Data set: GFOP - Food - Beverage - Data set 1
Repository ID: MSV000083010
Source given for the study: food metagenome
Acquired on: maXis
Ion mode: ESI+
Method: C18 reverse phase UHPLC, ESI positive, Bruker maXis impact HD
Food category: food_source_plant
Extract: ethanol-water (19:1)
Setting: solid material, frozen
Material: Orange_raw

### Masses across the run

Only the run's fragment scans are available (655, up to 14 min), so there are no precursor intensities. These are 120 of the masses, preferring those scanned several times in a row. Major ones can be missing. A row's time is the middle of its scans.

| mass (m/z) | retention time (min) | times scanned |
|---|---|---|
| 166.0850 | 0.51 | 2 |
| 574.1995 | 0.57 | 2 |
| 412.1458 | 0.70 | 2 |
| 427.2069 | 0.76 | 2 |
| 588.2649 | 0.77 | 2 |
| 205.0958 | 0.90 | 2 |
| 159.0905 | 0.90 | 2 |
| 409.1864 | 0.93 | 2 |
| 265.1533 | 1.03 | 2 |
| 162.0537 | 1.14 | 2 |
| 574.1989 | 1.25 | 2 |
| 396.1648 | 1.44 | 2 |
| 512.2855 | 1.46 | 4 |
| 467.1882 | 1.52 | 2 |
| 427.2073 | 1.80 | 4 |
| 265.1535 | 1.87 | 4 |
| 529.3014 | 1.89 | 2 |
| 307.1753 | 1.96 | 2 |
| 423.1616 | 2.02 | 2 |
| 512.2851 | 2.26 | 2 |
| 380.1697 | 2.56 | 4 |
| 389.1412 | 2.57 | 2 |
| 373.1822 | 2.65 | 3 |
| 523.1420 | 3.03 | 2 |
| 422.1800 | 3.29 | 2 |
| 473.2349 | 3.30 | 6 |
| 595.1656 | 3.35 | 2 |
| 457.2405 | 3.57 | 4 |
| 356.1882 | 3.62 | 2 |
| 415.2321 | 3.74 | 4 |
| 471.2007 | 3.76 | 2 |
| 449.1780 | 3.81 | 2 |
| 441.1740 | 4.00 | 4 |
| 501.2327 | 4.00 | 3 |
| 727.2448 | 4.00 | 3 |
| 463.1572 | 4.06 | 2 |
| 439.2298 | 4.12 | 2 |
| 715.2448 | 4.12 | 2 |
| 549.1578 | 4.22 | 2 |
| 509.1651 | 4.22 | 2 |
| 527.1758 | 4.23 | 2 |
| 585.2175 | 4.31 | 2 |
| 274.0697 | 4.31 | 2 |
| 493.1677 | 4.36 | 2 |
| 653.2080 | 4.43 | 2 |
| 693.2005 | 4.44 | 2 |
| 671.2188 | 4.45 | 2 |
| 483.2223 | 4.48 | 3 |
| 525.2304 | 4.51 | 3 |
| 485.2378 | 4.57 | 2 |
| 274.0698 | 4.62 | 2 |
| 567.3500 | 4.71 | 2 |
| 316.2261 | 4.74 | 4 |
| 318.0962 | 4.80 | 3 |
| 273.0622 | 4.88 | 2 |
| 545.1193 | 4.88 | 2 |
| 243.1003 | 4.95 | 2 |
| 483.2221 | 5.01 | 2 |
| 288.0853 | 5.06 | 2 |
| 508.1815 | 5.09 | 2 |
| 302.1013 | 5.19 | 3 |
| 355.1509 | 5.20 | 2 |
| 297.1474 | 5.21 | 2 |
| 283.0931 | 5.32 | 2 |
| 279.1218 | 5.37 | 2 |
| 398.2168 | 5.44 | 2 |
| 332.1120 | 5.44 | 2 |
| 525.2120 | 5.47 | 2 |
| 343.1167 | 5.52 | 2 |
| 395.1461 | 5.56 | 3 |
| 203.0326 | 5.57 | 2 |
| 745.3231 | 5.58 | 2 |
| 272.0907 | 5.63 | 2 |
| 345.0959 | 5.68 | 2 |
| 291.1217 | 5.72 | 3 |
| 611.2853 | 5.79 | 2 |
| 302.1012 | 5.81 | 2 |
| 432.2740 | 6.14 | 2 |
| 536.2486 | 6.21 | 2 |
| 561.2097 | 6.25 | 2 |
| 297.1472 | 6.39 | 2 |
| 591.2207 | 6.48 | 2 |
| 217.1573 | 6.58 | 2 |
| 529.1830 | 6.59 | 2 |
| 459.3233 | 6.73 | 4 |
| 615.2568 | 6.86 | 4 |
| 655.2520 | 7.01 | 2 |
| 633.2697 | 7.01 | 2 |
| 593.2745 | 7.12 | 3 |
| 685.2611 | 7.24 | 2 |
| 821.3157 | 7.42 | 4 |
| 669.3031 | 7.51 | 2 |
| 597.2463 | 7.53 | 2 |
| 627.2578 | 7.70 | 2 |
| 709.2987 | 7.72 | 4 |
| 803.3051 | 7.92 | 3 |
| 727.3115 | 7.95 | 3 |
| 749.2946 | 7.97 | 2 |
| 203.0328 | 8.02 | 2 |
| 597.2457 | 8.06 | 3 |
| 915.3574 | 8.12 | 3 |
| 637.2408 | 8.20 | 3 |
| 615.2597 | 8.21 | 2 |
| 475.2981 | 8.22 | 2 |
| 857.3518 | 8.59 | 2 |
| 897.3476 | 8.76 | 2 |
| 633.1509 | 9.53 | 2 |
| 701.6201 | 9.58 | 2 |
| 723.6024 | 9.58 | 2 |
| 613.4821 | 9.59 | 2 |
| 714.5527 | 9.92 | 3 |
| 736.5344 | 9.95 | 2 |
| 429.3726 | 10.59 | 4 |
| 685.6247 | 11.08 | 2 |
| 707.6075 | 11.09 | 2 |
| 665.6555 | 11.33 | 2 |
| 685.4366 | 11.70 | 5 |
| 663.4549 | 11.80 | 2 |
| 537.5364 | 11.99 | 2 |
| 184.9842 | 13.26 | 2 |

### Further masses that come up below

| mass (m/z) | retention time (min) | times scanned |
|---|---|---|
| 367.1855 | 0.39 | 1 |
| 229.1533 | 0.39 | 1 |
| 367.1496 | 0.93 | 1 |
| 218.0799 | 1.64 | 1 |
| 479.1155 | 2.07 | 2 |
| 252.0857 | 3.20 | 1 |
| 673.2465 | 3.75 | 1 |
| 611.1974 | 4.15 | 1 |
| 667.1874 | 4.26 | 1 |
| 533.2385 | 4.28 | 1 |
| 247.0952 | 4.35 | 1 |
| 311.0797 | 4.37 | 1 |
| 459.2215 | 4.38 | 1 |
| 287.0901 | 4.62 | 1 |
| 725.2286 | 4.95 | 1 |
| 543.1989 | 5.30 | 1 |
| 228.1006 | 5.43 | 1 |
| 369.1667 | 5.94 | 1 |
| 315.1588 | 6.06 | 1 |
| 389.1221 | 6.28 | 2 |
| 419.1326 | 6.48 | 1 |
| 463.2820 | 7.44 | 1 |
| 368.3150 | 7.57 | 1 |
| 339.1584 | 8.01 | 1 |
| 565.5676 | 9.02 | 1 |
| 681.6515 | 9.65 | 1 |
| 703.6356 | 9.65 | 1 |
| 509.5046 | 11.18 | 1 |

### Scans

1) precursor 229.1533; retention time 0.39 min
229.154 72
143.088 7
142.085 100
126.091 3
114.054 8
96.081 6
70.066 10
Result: [M]+ of C11H21N2O3; best candidate, uncertain: Tmap, CC(C(=O)N1CCCC1C(=O)[O-])[N+](C)(C)C. Estimated probability 0.69.
Ranked candidates:
  Tmap, CC(C(=O)N1CCCC1C(=O)[O-])[N+](C)(C)C as [M]+: 0.69
  C[N+](C)(C)CCC(=O)N1CCCC1C(=O)O as [M]+ (in silico): 0.03
  other: 0.28

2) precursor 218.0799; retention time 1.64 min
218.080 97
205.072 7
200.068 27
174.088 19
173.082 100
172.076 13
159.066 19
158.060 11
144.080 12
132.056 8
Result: Precursor loses H2O to 200.068, C2H2O3 to 144.080. [M+H]+ of C12H11NO3; best candidate, uncertain: 2-(1-methyl-4-oxoquinolin-2-yl)acetic acid, Cn1c(CC(=O)O)cc(=O)c2ccccc21. Estimated probability 0.56. Likely class: Quinolines and derivatives.
Ranked candidates for C12H11NO3 [M+H]+:
  2-(1-methyl-4-oxoquinolin-2-yl)acetic acid, Cn1c(CC(=O)O)cc(=O)c2ccccc21: 0.56
  2-(1-methyl-2-oxoquinolin-4-yl)acetic acid, Cn1c(=O)cc(CC(=O)O)c2ccccc21: 0.06
  other: 0.38

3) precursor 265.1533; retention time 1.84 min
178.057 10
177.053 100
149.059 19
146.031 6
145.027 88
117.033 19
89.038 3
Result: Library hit: Feruloylputrescine; C14H20N2O3; [M+H]+; COc1cc(C=CC(=O)NCCCCN)ccc1O. Belongs to Phenylpropanoids and polyketides > Cinnamic acids and derivatives.

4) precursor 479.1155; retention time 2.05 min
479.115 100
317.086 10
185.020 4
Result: [M+Na]+ of C20H24O12; probably apiosylskimmin, O=c1ccc2ccc(OC3OC(COC4OCC(O)(CO)C4O)C(O)C(O)C3O)cc2o1 or a near isomer. Estimated probability 0.80. Likely class: Coumarins and derivatives. This scan alone may not settle the call.
Ranked candidates for C20H24O12 [M+Na]+:
  apiosylskimmin, O=c1ccc2ccc(OC3OC(COC4OCC(O)(CO)C4O)C(O)C(O)C3O)cc2o1: 0.43
  O=c1ccc2ccc(OC3OC(CO)C(O)C(O)C3OC3OCC(O)(CO)C3O)cc2o1: 0.16
  O=c1ccc2ccc(OC3OC(COC4OCC(O)C(O)C4O)C(O)C(O)C3O)cc2o1: 0.06
  other: 0.35

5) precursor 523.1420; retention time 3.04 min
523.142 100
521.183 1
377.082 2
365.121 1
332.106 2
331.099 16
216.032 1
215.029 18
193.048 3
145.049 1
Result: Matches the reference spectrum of 6-methoxy-7-[3,4,5-trihydroxy-6-[(3,4,5-trihydroxy-6-methyloxan-2-yl)oxymethyl]oxan-2-yl]oxychromen-2-one. Formula C22H28O13, ion [M+Na]+, structure COc1cc2ccc(=O)oc2cc1OC1OC(COC2OC(C)C(O)C(O)C2O)C(O)C(O)C1O. Stereochemistry is not determined. (Phenylpropanoids and polyketides / Coumarins and derivatives)

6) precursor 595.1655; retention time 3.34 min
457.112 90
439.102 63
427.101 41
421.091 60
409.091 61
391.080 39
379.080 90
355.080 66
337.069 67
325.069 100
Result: Vicenin 2, C27H30O15, [M+H]+, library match (level 2). SMILES O=c1cc(-c2ccc(O)cc2)oc2c(C3OC(CO)C(O)C(O)C3O)c(O)c(C3OC(CO)C(O)C(O)C3O)c(O)c12 The isomer 5,7-dihydroxy-3-(4-hydroxyphenyl)-6,8-bis[3,4,5-trihydroxy-6-(hydroxymethyl)oxan-2-yl]chromen-4-one (O=c1c(-c2ccc(O)cc2)coc2c(C3OC(CO)C(O)C(O)C3O)c(O)c(C3OC(CO)C(O)C(O)C3O)c(O)c12) fits about as well. Belongs to Phenylpropanoids and polyketides > Flavonoids.

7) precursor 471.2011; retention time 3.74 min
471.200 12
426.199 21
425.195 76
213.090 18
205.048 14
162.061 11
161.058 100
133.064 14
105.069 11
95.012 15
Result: Tentative: Limonin (C26H30O8, [M+H]+), CC1(C)OC2CC(=O)OCC23C1CC(=O)C1(C)C3CCC2(C)C(c3ccoc3)OC(=O)C3OC321, or a close isomer. Compound class: Lipids and lipid-like molecules > Prenol lipids.

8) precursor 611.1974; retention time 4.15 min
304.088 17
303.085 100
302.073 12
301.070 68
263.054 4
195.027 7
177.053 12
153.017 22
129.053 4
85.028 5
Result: Hesperidin, C28H34O15, [M+H]+, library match (level 2). SMILES COc1ccc(C2CC(=O)c3c(O)cc(OC4OC(COC5OC(C)C(O)C(O)C5O)C(O)C(O)C4O)cc3O2)cc1O Ambiguous: Neohesperidin (COc1ccc(C2CC(=O)c3c(O)cc(OC4OC(CO)C(O)C(O)C4OC4OC(C)C(O)C(O)C4O)cc3O2)cc1O) fits too. Compound class: Phenylpropanoids and polyketides / Flavonoids.

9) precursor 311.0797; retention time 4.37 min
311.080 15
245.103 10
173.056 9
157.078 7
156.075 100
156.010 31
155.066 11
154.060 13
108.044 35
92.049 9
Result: Likely Sulfadimethoxine, COc1cc(NS(=O)(=O)c2ccc(N)cc2)nc(OC)n1 (C12H14N4O4S, [M+H]+). Estimated probability 0.78. Likely class: Benzene and substituted derivatives.
Ranked candidates for C12H14N4O4S [M+H]+:
  Sulfadimethoxine, COc1cc(NS(=O)(=O)c2ccc(N)cc2)nc(OC)n1: 0.78
  sulphamoprine, COc1cc(OC)nc(NS(=O)(=O)c2ccc(N)cc2)n1: 0.09
  Sulfadoxine, COc1ncnc(NS(=O)(=O)c2ccc(N)cc2)c1OC: 0.05
  other: 0.08

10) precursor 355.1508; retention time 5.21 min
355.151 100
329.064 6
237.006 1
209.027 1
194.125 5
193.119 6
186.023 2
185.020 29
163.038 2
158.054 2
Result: [M+Na]+ of C19H24O5; best candidate, uncertain: Marmin, CC(=CCOc1ccc2ccc(=O)oc2c1)CCC(O)C(C)(C)O. Estimated probability 0.67. Likely class: Coumarins and derivatives.
Ranked candidates for C19H24O5 [M+Na]+:
  Marmin, CC(=CCOc1ccc2ccc(=O)oc2c1)CCC(O)C(C)(C)O: 0.67
  other: 0.33

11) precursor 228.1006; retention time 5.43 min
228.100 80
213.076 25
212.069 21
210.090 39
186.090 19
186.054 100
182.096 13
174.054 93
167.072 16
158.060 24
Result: Precursor loses H2O to 210.090, C2H2O to 186.090, C3H6 to 186.054, CH2O2 to 182.096. Likely 2,2-dimethyl-4aH-pyrano[3,2-c]quinolin-5-one, CC1(C)C=CC2C(=O)N=c3ccccc3=C2O1 (C14H13NO2, [M+H]+). Estimated probability 0.71. Likely class: Quinolines and derivatives.
Ranked candidates for C14H13NO2 [M+H]+:
  2,2-dimethyl-4aH-pyrano[3,2-c]quinolin-5-one, CC1(C)C=CC2C(=O)N=c3ccccc3=C2O1: 0.71
  other: 0.29

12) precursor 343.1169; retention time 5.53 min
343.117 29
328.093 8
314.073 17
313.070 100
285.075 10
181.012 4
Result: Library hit: 6-Demethoxytangeretin; C19H18O6; [M+H]+; COc1cc(OC)c2c(=O)cc(-c3ccc(OC)cc3)oc2c1OC. Belongs to Phenylpropanoids and polyketides > Flavonoids.

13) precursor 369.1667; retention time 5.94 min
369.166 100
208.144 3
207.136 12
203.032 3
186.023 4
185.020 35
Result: [M+Na]+ of C20H26O5; best candidate, uncertain: COC(C)(C)C(O)CCC(C)=CCOc1ccc2ccc(=O)oc2c1. Estimated probability 0.55.
Ranked candidates for C20H26O5 [M+Na]+:
  COC(C)(C)C(O)CCC(C)=CCOc1ccc2ccc(=O)oc2c1: 0.55
  other: 0.45

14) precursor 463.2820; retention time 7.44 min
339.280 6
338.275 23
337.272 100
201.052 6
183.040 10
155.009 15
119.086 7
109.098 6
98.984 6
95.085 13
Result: [M+H]+ of C23H43O7P; a weak lead is CCCCCC=CCC=CCCCCCCCC(=O)OCC(O)COP(=O)(O)OCC or something close to it. Estimated probability 0.52. Likely class: Glycerophospholipids.
Ranked candidates for C23H43O7P [M+H]+:
  CCCCCC=CCC=CCCCCCCCC(=O)OCC(O)COP(=O)(O)OCC: 0.41
  CCCCCC=CCC=CCCCCCCCC(=O)OC(CO)COP(=O)(O)OCC (in silico): 0.05
  other: 0.54

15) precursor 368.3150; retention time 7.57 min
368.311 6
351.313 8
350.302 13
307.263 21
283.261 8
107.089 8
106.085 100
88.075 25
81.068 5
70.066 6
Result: Precursor loses H2O to 350.302. Probably FA 18:2 amide of diethanolamine, C22H41NO3, as [M+H]+. Estimated probability 0.79.

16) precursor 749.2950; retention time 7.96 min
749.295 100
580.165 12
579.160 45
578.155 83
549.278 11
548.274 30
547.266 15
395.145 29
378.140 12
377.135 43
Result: [M+Na]+ of C42H46O11; a weak lead is CC(=CCOc1c2c(cc3occc13)OC1(C=C2)OC(CCC(C)=CCOc2c3ccoc3cc3oc(=O)ccc23)C(C)(C)O1)CCC(O)C(C)(C)O or something close to it. Estimated probability 0.51. Likely class: Coumarins and derivatives.
Ranked candidates for C42H46O11 [M+Na]+:
  CC(=CCOc1c2c(cc3occc13)OC1(C=C2)OC(CCC(C)=CCOc2c3ccoc3cc3oc(=O)ccc23)C(C)(C)O1)CCC(O)C(C)(C)O: 0.37
  Paradisin A, CC(=CCOc1c2ccoc2cc2oc(=O)ccc12)CCC(OC(C)(C)C(O)CCC(C)=CCOc1c2ccoc2cc2oc(=O)ccc12)C(C)(C)O: 0.19
  CC(=CCOc1c2c(cc3ccoc13)OC1(C=C2)OC(CCC(C)=CCOc2c3ccoc3cc3oc(=O)ccc23)C(C)(C)O1)CCC(O)C(C)(C)O: 0.04
  other: 0.40

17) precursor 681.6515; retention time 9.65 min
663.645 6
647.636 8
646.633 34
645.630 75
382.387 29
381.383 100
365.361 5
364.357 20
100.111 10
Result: Precursor loses 2 H2O to 645.630. [M+H]+ of C42H84N2O4; a weak lead is CCCCCCC(O)CCCCCCCCCCC(=O)NCCCCCCNC(=O)CCCCCCCCCCC(O)CCCCCC or something close to it. Estimated probability 0.51. Likely class: Fatty Acyls.

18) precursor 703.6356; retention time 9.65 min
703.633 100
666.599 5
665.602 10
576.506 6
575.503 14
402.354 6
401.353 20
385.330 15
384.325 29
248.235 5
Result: Elutes with scan 17, and the two masses fit one molecule, C42H84N2O4, as [M+H]+ there and [M+Na]+ here. Going by this scan only: [M+H]+ of C44H82N2O4; a weak lead is CCCCCCCCC=CCCCCCCCC(=O)OCC(CN1CCN(C)CC1)OC(=O)CCCCCCCC=CCCCCCCCC or something close to it. This scan alone may not settle the call. Estimated probability 0.51.

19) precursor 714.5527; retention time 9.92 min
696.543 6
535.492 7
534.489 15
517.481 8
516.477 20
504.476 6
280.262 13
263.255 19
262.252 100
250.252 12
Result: Precursor loses C6H12O6 to 534.489. A weak lead: HexCer 34:2;O3, C40H75NO9, [M+H]+. Estimated probability 0.53.

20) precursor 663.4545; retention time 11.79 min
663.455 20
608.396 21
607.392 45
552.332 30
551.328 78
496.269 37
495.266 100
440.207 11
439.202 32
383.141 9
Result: C42H63O4P, seen as [M+H]+. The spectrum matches Tris(2,4-di-tert-butylphenyl)phosphate, CC(C)(C)c1ccc(OP(=O)(Oc2ccc(C(C)(C)C)cc2C(C)(C)C)Oc2ccc(C(C)(C)C)cc2C(C)(C)C)c(C(C)(C)C)c1 (MSI level 2). Belongs to Organic acids and derivatives > Organic phosphoric acids and derivatives.

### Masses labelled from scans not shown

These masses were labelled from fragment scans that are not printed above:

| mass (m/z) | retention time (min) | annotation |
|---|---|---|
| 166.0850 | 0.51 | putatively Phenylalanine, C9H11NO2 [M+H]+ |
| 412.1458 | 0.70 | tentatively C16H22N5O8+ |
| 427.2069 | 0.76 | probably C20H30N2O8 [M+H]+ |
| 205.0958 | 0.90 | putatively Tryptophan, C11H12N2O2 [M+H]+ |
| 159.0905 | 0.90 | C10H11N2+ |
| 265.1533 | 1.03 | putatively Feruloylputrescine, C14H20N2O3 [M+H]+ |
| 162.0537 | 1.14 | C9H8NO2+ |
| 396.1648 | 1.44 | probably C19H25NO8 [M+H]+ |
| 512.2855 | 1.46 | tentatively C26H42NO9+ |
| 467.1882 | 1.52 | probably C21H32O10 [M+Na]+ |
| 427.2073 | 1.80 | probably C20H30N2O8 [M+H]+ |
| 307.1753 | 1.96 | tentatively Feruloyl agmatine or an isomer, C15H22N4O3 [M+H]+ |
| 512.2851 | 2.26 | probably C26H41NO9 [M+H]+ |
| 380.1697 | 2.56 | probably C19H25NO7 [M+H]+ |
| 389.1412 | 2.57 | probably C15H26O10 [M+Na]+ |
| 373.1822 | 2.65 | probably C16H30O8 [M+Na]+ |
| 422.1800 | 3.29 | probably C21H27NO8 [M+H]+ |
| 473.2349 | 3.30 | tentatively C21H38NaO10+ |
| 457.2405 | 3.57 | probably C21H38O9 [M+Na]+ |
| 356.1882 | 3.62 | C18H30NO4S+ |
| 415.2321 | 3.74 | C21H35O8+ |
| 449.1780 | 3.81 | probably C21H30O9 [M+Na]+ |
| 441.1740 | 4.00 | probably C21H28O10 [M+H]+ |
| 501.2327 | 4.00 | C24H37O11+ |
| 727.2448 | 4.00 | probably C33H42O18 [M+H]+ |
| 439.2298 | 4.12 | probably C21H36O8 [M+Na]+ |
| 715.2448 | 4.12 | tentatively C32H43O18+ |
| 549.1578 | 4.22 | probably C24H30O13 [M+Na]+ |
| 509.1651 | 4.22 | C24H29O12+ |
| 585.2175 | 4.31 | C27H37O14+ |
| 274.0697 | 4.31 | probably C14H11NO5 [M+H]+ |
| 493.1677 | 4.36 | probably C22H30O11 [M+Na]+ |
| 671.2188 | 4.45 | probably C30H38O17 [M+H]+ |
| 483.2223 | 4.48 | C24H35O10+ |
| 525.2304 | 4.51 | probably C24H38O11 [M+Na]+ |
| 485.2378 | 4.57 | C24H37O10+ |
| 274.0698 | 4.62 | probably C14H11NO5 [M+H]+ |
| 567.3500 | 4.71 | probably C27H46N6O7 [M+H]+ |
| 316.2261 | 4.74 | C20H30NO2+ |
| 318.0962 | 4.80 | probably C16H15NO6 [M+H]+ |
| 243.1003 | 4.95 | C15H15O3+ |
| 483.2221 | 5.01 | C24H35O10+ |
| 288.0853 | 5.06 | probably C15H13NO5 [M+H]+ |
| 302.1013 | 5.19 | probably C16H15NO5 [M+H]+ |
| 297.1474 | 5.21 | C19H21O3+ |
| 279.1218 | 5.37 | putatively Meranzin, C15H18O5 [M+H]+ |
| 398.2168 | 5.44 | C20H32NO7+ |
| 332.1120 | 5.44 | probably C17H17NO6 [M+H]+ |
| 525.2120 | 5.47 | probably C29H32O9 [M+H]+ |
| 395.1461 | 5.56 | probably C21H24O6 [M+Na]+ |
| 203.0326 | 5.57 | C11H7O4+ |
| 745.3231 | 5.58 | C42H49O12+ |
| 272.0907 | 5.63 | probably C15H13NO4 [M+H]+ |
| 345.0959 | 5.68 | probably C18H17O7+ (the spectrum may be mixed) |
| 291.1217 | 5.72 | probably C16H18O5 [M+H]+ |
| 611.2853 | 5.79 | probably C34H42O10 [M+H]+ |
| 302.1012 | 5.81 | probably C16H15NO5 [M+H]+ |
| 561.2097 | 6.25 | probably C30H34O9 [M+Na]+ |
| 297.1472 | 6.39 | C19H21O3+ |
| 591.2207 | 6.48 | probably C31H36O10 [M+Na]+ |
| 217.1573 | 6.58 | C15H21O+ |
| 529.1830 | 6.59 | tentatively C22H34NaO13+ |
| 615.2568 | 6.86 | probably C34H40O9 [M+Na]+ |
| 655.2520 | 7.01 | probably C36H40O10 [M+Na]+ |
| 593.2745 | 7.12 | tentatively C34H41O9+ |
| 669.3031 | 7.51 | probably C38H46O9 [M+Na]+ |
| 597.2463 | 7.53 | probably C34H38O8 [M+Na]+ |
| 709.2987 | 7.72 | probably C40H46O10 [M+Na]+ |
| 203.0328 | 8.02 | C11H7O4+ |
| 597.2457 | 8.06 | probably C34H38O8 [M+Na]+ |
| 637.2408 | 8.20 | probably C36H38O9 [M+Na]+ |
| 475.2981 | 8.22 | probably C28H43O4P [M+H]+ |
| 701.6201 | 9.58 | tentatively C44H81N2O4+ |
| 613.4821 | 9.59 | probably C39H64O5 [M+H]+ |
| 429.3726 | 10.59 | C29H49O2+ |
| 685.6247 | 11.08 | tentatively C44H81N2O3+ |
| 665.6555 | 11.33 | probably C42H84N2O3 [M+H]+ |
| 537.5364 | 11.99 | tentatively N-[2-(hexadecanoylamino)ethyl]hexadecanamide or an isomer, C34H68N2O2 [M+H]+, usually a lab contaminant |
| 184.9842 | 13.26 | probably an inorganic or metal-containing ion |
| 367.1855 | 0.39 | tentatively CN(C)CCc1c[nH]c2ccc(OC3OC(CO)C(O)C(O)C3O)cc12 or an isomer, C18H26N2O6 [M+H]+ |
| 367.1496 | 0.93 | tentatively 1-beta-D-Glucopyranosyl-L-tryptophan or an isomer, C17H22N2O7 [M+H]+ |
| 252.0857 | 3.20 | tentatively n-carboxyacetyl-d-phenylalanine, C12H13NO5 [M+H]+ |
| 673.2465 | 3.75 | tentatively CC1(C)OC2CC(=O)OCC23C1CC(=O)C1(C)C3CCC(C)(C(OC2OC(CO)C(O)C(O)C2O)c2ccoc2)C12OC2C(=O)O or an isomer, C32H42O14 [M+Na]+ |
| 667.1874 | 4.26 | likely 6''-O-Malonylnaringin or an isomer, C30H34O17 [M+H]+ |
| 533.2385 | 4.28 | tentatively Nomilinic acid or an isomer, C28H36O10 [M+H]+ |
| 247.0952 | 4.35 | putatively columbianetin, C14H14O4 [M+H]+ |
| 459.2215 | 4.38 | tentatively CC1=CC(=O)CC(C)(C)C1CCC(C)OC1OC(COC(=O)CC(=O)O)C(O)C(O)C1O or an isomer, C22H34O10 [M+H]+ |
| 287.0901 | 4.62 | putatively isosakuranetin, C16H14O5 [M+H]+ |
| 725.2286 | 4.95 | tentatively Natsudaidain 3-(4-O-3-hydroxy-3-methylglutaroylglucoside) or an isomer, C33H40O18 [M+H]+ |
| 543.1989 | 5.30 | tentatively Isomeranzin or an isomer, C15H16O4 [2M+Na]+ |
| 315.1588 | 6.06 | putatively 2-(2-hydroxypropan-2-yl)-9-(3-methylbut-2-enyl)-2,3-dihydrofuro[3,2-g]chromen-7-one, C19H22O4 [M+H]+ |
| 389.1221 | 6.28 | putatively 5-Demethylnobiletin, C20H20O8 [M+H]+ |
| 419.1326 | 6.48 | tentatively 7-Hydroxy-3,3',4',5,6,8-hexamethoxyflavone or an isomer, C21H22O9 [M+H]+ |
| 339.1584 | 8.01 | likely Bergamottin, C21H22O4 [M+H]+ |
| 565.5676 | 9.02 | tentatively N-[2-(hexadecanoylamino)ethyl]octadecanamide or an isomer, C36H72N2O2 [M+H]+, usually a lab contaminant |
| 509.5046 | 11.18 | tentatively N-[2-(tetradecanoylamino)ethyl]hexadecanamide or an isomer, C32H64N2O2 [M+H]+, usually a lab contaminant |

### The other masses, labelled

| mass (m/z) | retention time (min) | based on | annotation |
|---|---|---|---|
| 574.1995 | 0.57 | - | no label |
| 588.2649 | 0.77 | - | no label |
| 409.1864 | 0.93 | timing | probably [2M+H]+ of the molecule that gives 205.0958 (putatively Tryptophan) |
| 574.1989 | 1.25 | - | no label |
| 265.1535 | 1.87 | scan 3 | putatively Feruloylputrescine, C14H20N2O3 [M+H]+ |
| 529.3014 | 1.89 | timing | probably [2M+H]+ of the molecule that gives 265.1535 (putatively Feruloylputrescine) |
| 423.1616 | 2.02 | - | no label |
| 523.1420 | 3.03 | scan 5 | putatively 6-methoxy-7-[3,4,5-trihydroxy-6-[(3,4,5-trihydroxy-6-methyloxan-2-yl)oxymethyl]oxan-2-yl]oxychromen-2-one or an isomer, C22H28O13 [M+Na]+ |
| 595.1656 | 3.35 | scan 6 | putatively Vicenin 2 or an isomer, C27H30O15 [M+H]+ |
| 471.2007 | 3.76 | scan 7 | tentatively Limonin or an isomer, C26H30O8 [M+H]+ |
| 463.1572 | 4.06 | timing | probably [M+Na]+ of the molecule that gives 441.1740 (C21H28O10) |
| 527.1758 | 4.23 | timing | probably [M+H]+ of the molecule that gives 549.1578 (C24H30O13) |
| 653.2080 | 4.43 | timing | probably [M+H-H2O]+ of the molecule that gives 671.2188 (C30H38O17) |
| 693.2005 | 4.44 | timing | probably [M+Na]+ of the molecule that gives 671.2188 (C30H38O17) |
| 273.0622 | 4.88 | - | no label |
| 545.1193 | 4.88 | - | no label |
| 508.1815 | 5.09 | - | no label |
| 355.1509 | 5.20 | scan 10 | tentatively Marmin, C19H24O5 [M+Na]+ |
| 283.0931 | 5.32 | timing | probably [M+Na]+ of the molecule that gives 543.1989 (tentatively Isomeranzin or an isomer) |
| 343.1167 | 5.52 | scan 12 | putatively 6-Demethoxytangeretin, C19H18O6 [M+H]+ |
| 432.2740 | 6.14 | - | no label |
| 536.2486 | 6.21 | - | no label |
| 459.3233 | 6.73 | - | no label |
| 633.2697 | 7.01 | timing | probably [M+H]+ of the molecule that gives 655.2520 (C36H40O10) |
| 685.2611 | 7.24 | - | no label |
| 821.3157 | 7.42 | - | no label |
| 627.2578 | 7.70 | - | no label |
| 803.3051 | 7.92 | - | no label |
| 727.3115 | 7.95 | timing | probably [M+H]+ of the molecule that gives 749.2946 (C42H46O11) |
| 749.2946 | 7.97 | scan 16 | tentatively CC(=CCOc1c2c(cc3occc13)OC1(C=C2)OC(CCC(C)=CCOc2c3ccoc3cc3oc(=O)ccc23)C(C)(C)O1)CCC(O)C(C)(C)O or an isomer, C42H46O11 [M+Na]+ |
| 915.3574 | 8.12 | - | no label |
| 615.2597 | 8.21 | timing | probably [M+H]+ of the molecule that gives 637.2408 (C36H38O9) |
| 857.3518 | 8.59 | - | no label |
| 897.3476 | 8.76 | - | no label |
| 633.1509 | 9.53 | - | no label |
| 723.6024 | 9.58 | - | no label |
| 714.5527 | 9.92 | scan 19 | tentatively HexCer 34:2;O3, C40H75NO9 [M+H]+ |
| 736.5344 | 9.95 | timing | probably [M+Na]+ of the molecule that gives 714.5527 (tentatively HexCer 34:2;O3) |
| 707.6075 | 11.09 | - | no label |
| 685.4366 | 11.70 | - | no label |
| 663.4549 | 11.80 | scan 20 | putatively Tris(2,4-di-tert-butylphenyl)phosphate, C42H63O4P [M+H]+, usually a lab contaminant |
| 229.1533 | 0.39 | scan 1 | tentatively Tmap, C11H21N2O3 [M]+ |
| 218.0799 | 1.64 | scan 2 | tentatively 2-(1-methyl-4-oxoquinolin-2-yl)acetic acid, C12H11NO3 [M+H]+ |
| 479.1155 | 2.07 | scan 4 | likely apiosylskimmin or an isomer, C20H24O12 [M+Na]+ |
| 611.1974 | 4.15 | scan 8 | putatively Hesperidin or an isomer, C28H34O15 [M+H]+ |
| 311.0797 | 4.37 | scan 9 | likely Sulfadimethoxine, C12H14N4O4S [M+H]+, often an added standard |
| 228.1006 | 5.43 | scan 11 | likely 2,2-dimethyl-4aH-pyrano[3,2-c]quinolin-5-one, C14H13NO2 [M+H]+ |
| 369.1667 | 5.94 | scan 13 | tentatively COC(C)(C)C(O)CCC(C)=CCOc1ccc2ccc(=O)oc2c1, C20H26O5 [M+Na]+ |
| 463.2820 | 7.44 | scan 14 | tentatively CCCCCC=CCC=CCCCCCCCC(=O)OCC(O)COP(=O)(O)OCC or an isomer, C23H43O7P [M+H]+ |
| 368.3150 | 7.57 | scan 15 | likely FA 18:2 amide of diethanolamine, C22H41NO3 [M+H]+, usually a lab contaminant |
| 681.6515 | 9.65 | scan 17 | tentatively CCCCCCC(O)CCCCCCCCCCC(=O)NCCCCCCNC(=O)CCCCCCCCCCC(O)CCCCCC or an isomer, C42H84N2O4 [M+H]+, usually a lab contaminant |
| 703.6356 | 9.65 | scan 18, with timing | tentatively CCCCCCCCC=CCCCCCCCC(=O)OCC(CN1CCN(C)CC1)OC(=O)CCCCCCCC=CCCCCCCCC or an isomer, C44H82N2O4 [M+H]+, though it may just be [M+Na]+ of the molecule that gives 681.6515 (C42H84N2O4), usually a lab contaminant |

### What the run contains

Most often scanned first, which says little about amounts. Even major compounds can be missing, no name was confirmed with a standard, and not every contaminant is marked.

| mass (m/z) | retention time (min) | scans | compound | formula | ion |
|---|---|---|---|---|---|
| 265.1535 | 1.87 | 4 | putatively Feruloylputrescine | C14H20N2O3 | [M+H]+ |
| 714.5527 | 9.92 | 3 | tentatively HexCer 34:2;O3 | C40H75NO9 | [M+H]+ |
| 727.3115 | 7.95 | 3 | tentatively CC(=CCOc1c2c(cc3occc13)OC1(C=C2)OC(CCC(C)=CCOc2c3ccoc3cc3oc(=O)ccc23)C(C)(C)O1)CCC(O)C(C)(C)O or an isomer | C42H46O11 | probably [M+H]+ |
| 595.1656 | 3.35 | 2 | putatively Vicenin 2 or an isomer | C27H30O15 | [M+H]+ |
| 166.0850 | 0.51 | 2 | putatively Phenylalanine | C9H11NO2 | [M+H]+ |
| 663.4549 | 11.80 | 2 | putatively Tris(2,4-di-tert-butylphenyl)phosphate, usually a lab contaminant | C42H63O4P | [M+H]+ |
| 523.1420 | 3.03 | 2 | putatively 6-methoxy-7-[3,4,5-trihydroxy-6-[(3,4,5-trihydroxy-6-methyloxan-2-yl)oxymethyl]oxan-2-yl]oxychromen-2-one or an isomer | C22H28O13 | [M+Na]+ |
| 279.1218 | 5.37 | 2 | putatively Meranzin | C15H18O5 | [M+H]+ |
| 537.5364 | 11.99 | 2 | tentatively N-[2-(hexadecanoylamino)ethyl]hexadecanamide or an isomer, usually a lab contaminant | C34H68N2O2 | [M+H]+ |
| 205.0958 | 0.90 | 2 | putatively Tryptophan | C11H12N2O2 | [M+H]+ |
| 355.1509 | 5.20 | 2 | tentatively Marmin | C19H24O5 | [M+Na]+ |
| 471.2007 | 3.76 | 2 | tentatively Limonin or an isomer | C26H30O8 | [M+H]+ |
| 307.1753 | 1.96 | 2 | tentatively Feruloyl agmatine or an isomer | C15H22N4O3 | [M+H]+ |
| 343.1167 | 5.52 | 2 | putatively 6-Demethoxytangeretin | C19H18O6 | [M+H]+ |
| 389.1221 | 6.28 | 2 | putatively 5-Demethylnobiletin | C20H20O8 | [M+H]+ |
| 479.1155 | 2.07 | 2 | likely apiosylskimmin or an isomer | C20H24O12 | [M+Na]+ |
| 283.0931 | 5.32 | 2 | tentatively Isomeranzin or an isomer | C15H16O4 | probably [M+Na]+ |
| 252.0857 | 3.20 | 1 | tentatively n-carboxyacetyl-d-phenylalanine | C12H13NO5 | [M+H]+ |
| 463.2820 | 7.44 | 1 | tentatively CCCCCC=CCC=CCCCCCCCC(=O)OCC(O)COP(=O)(O)OCC or an isomer | C23H43O7P | [M+H]+ |
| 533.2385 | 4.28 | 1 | tentatively Nomilinic acid or an isomer | C28H36O10 | [M+H]+ |
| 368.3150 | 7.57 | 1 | likely FA 18:2 amide of diethanolamine, usually a lab contaminant | C22H41NO3 | [M+H]+ |
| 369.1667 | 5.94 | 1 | tentatively COC(C)(C)C(O)CCC(C)=CCOc1ccc2ccc(=O)oc2c1 | C20H26O5 | [M+Na]+ |
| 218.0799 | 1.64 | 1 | tentatively 2-(1-methyl-4-oxoquinolin-2-yl)acetic acid | C12H11NO3 | [M+H]+ |
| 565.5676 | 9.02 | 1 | tentatively N-[2-(hexadecanoylamino)ethyl]octadecanamide or an isomer, usually a lab contaminant | C36H72N2O2 | [M+H]+ |
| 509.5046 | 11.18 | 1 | tentatively N-[2-(tetradecanoylamino)ethyl]hexadecanamide or an isomer, usually a lab contaminant | C32H64N2O2 | [M+H]+ |
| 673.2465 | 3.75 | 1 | tentatively CC1(C)OC2CC(=O)OCC23C1CC(=O)C1(C)C3CCC(C)(C(OC2OC(CO)C(O)C(O)C2O)c2ccoc2)C12OC2C(=O)O or an isomer | C32H42O14 | [M+Na]+ |
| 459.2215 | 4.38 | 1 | tentatively CC1=CC(=O)CC(C)(C)C1CCC(C)OC1OC(COC(=O)CC(=O)O)C(O)C(O)C1O or an isomer | C22H34O10 | [M+H]+ |
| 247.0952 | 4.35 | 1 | putatively columbianetin | C14H14O4 | [M+H]+ |
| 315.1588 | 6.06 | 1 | putatively 2-(2-hydroxypropan-2-yl)-9-(3-methylbut-2-enyl)-2,3-dihydrofuro[3,2-g]chromen-7-one | C19H22O4 | [M+H]+ |
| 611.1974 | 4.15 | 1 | putatively Hesperidin or an isomer | C28H34O15 | [M+H]+ |
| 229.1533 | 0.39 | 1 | tentatively Tmap | C11H21N2O3 | [M]+ |
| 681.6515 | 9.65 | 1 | tentatively CCCCCCC(O)CCCCCCCCCCC(=O)NCCCCCCNC(=O)CCCCCCCCCCC(O)CCCCCC or an isomer, usually a lab contaminant | C42H84N2O4 | [M+H]+ |
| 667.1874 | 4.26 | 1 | likely 6''-O-Malonylnaringin or an isomer | C30H34O17 | [M+H]+ |
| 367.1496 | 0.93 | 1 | tentatively 1-beta-D-Glucopyranosyl-L-tryptophan or an isomer | C17H22N2O7 | [M+H]+ |
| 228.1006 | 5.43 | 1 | likely 2,2-dimethyl-4aH-pyrano[3,2-c]quinolin-5-one | C14H13NO2 | [M+H]+ |
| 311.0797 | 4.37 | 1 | likely Sulfadimethoxine, often an added standard | C12H14N4O4S | [M+H]+ |
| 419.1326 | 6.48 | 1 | tentatively 7-Hydroxy-3,3',4',5,6,8-hexamethoxyflavone or an isomer | C21H22O9 | [M+H]+ |
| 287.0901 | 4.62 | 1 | putatively isosakuranetin | C16H14O5 | [M+H]+ |
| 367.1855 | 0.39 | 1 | tentatively CN(C)CCc1c[nH]c2ccc(OC3OC(CO)C(O)C(O)C3O)cc12 or an isomer | C18H26N2O6 | [M+H]+ |
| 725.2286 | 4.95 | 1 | tentatively Natsudaidain 3-(4-O-3-hydroxy-3-methylglutaroylglucoside) or an isomer | C33H40O18 | [M+H]+ |
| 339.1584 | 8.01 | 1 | likely Bergamottin | C21H22O4 | [M+H]+ |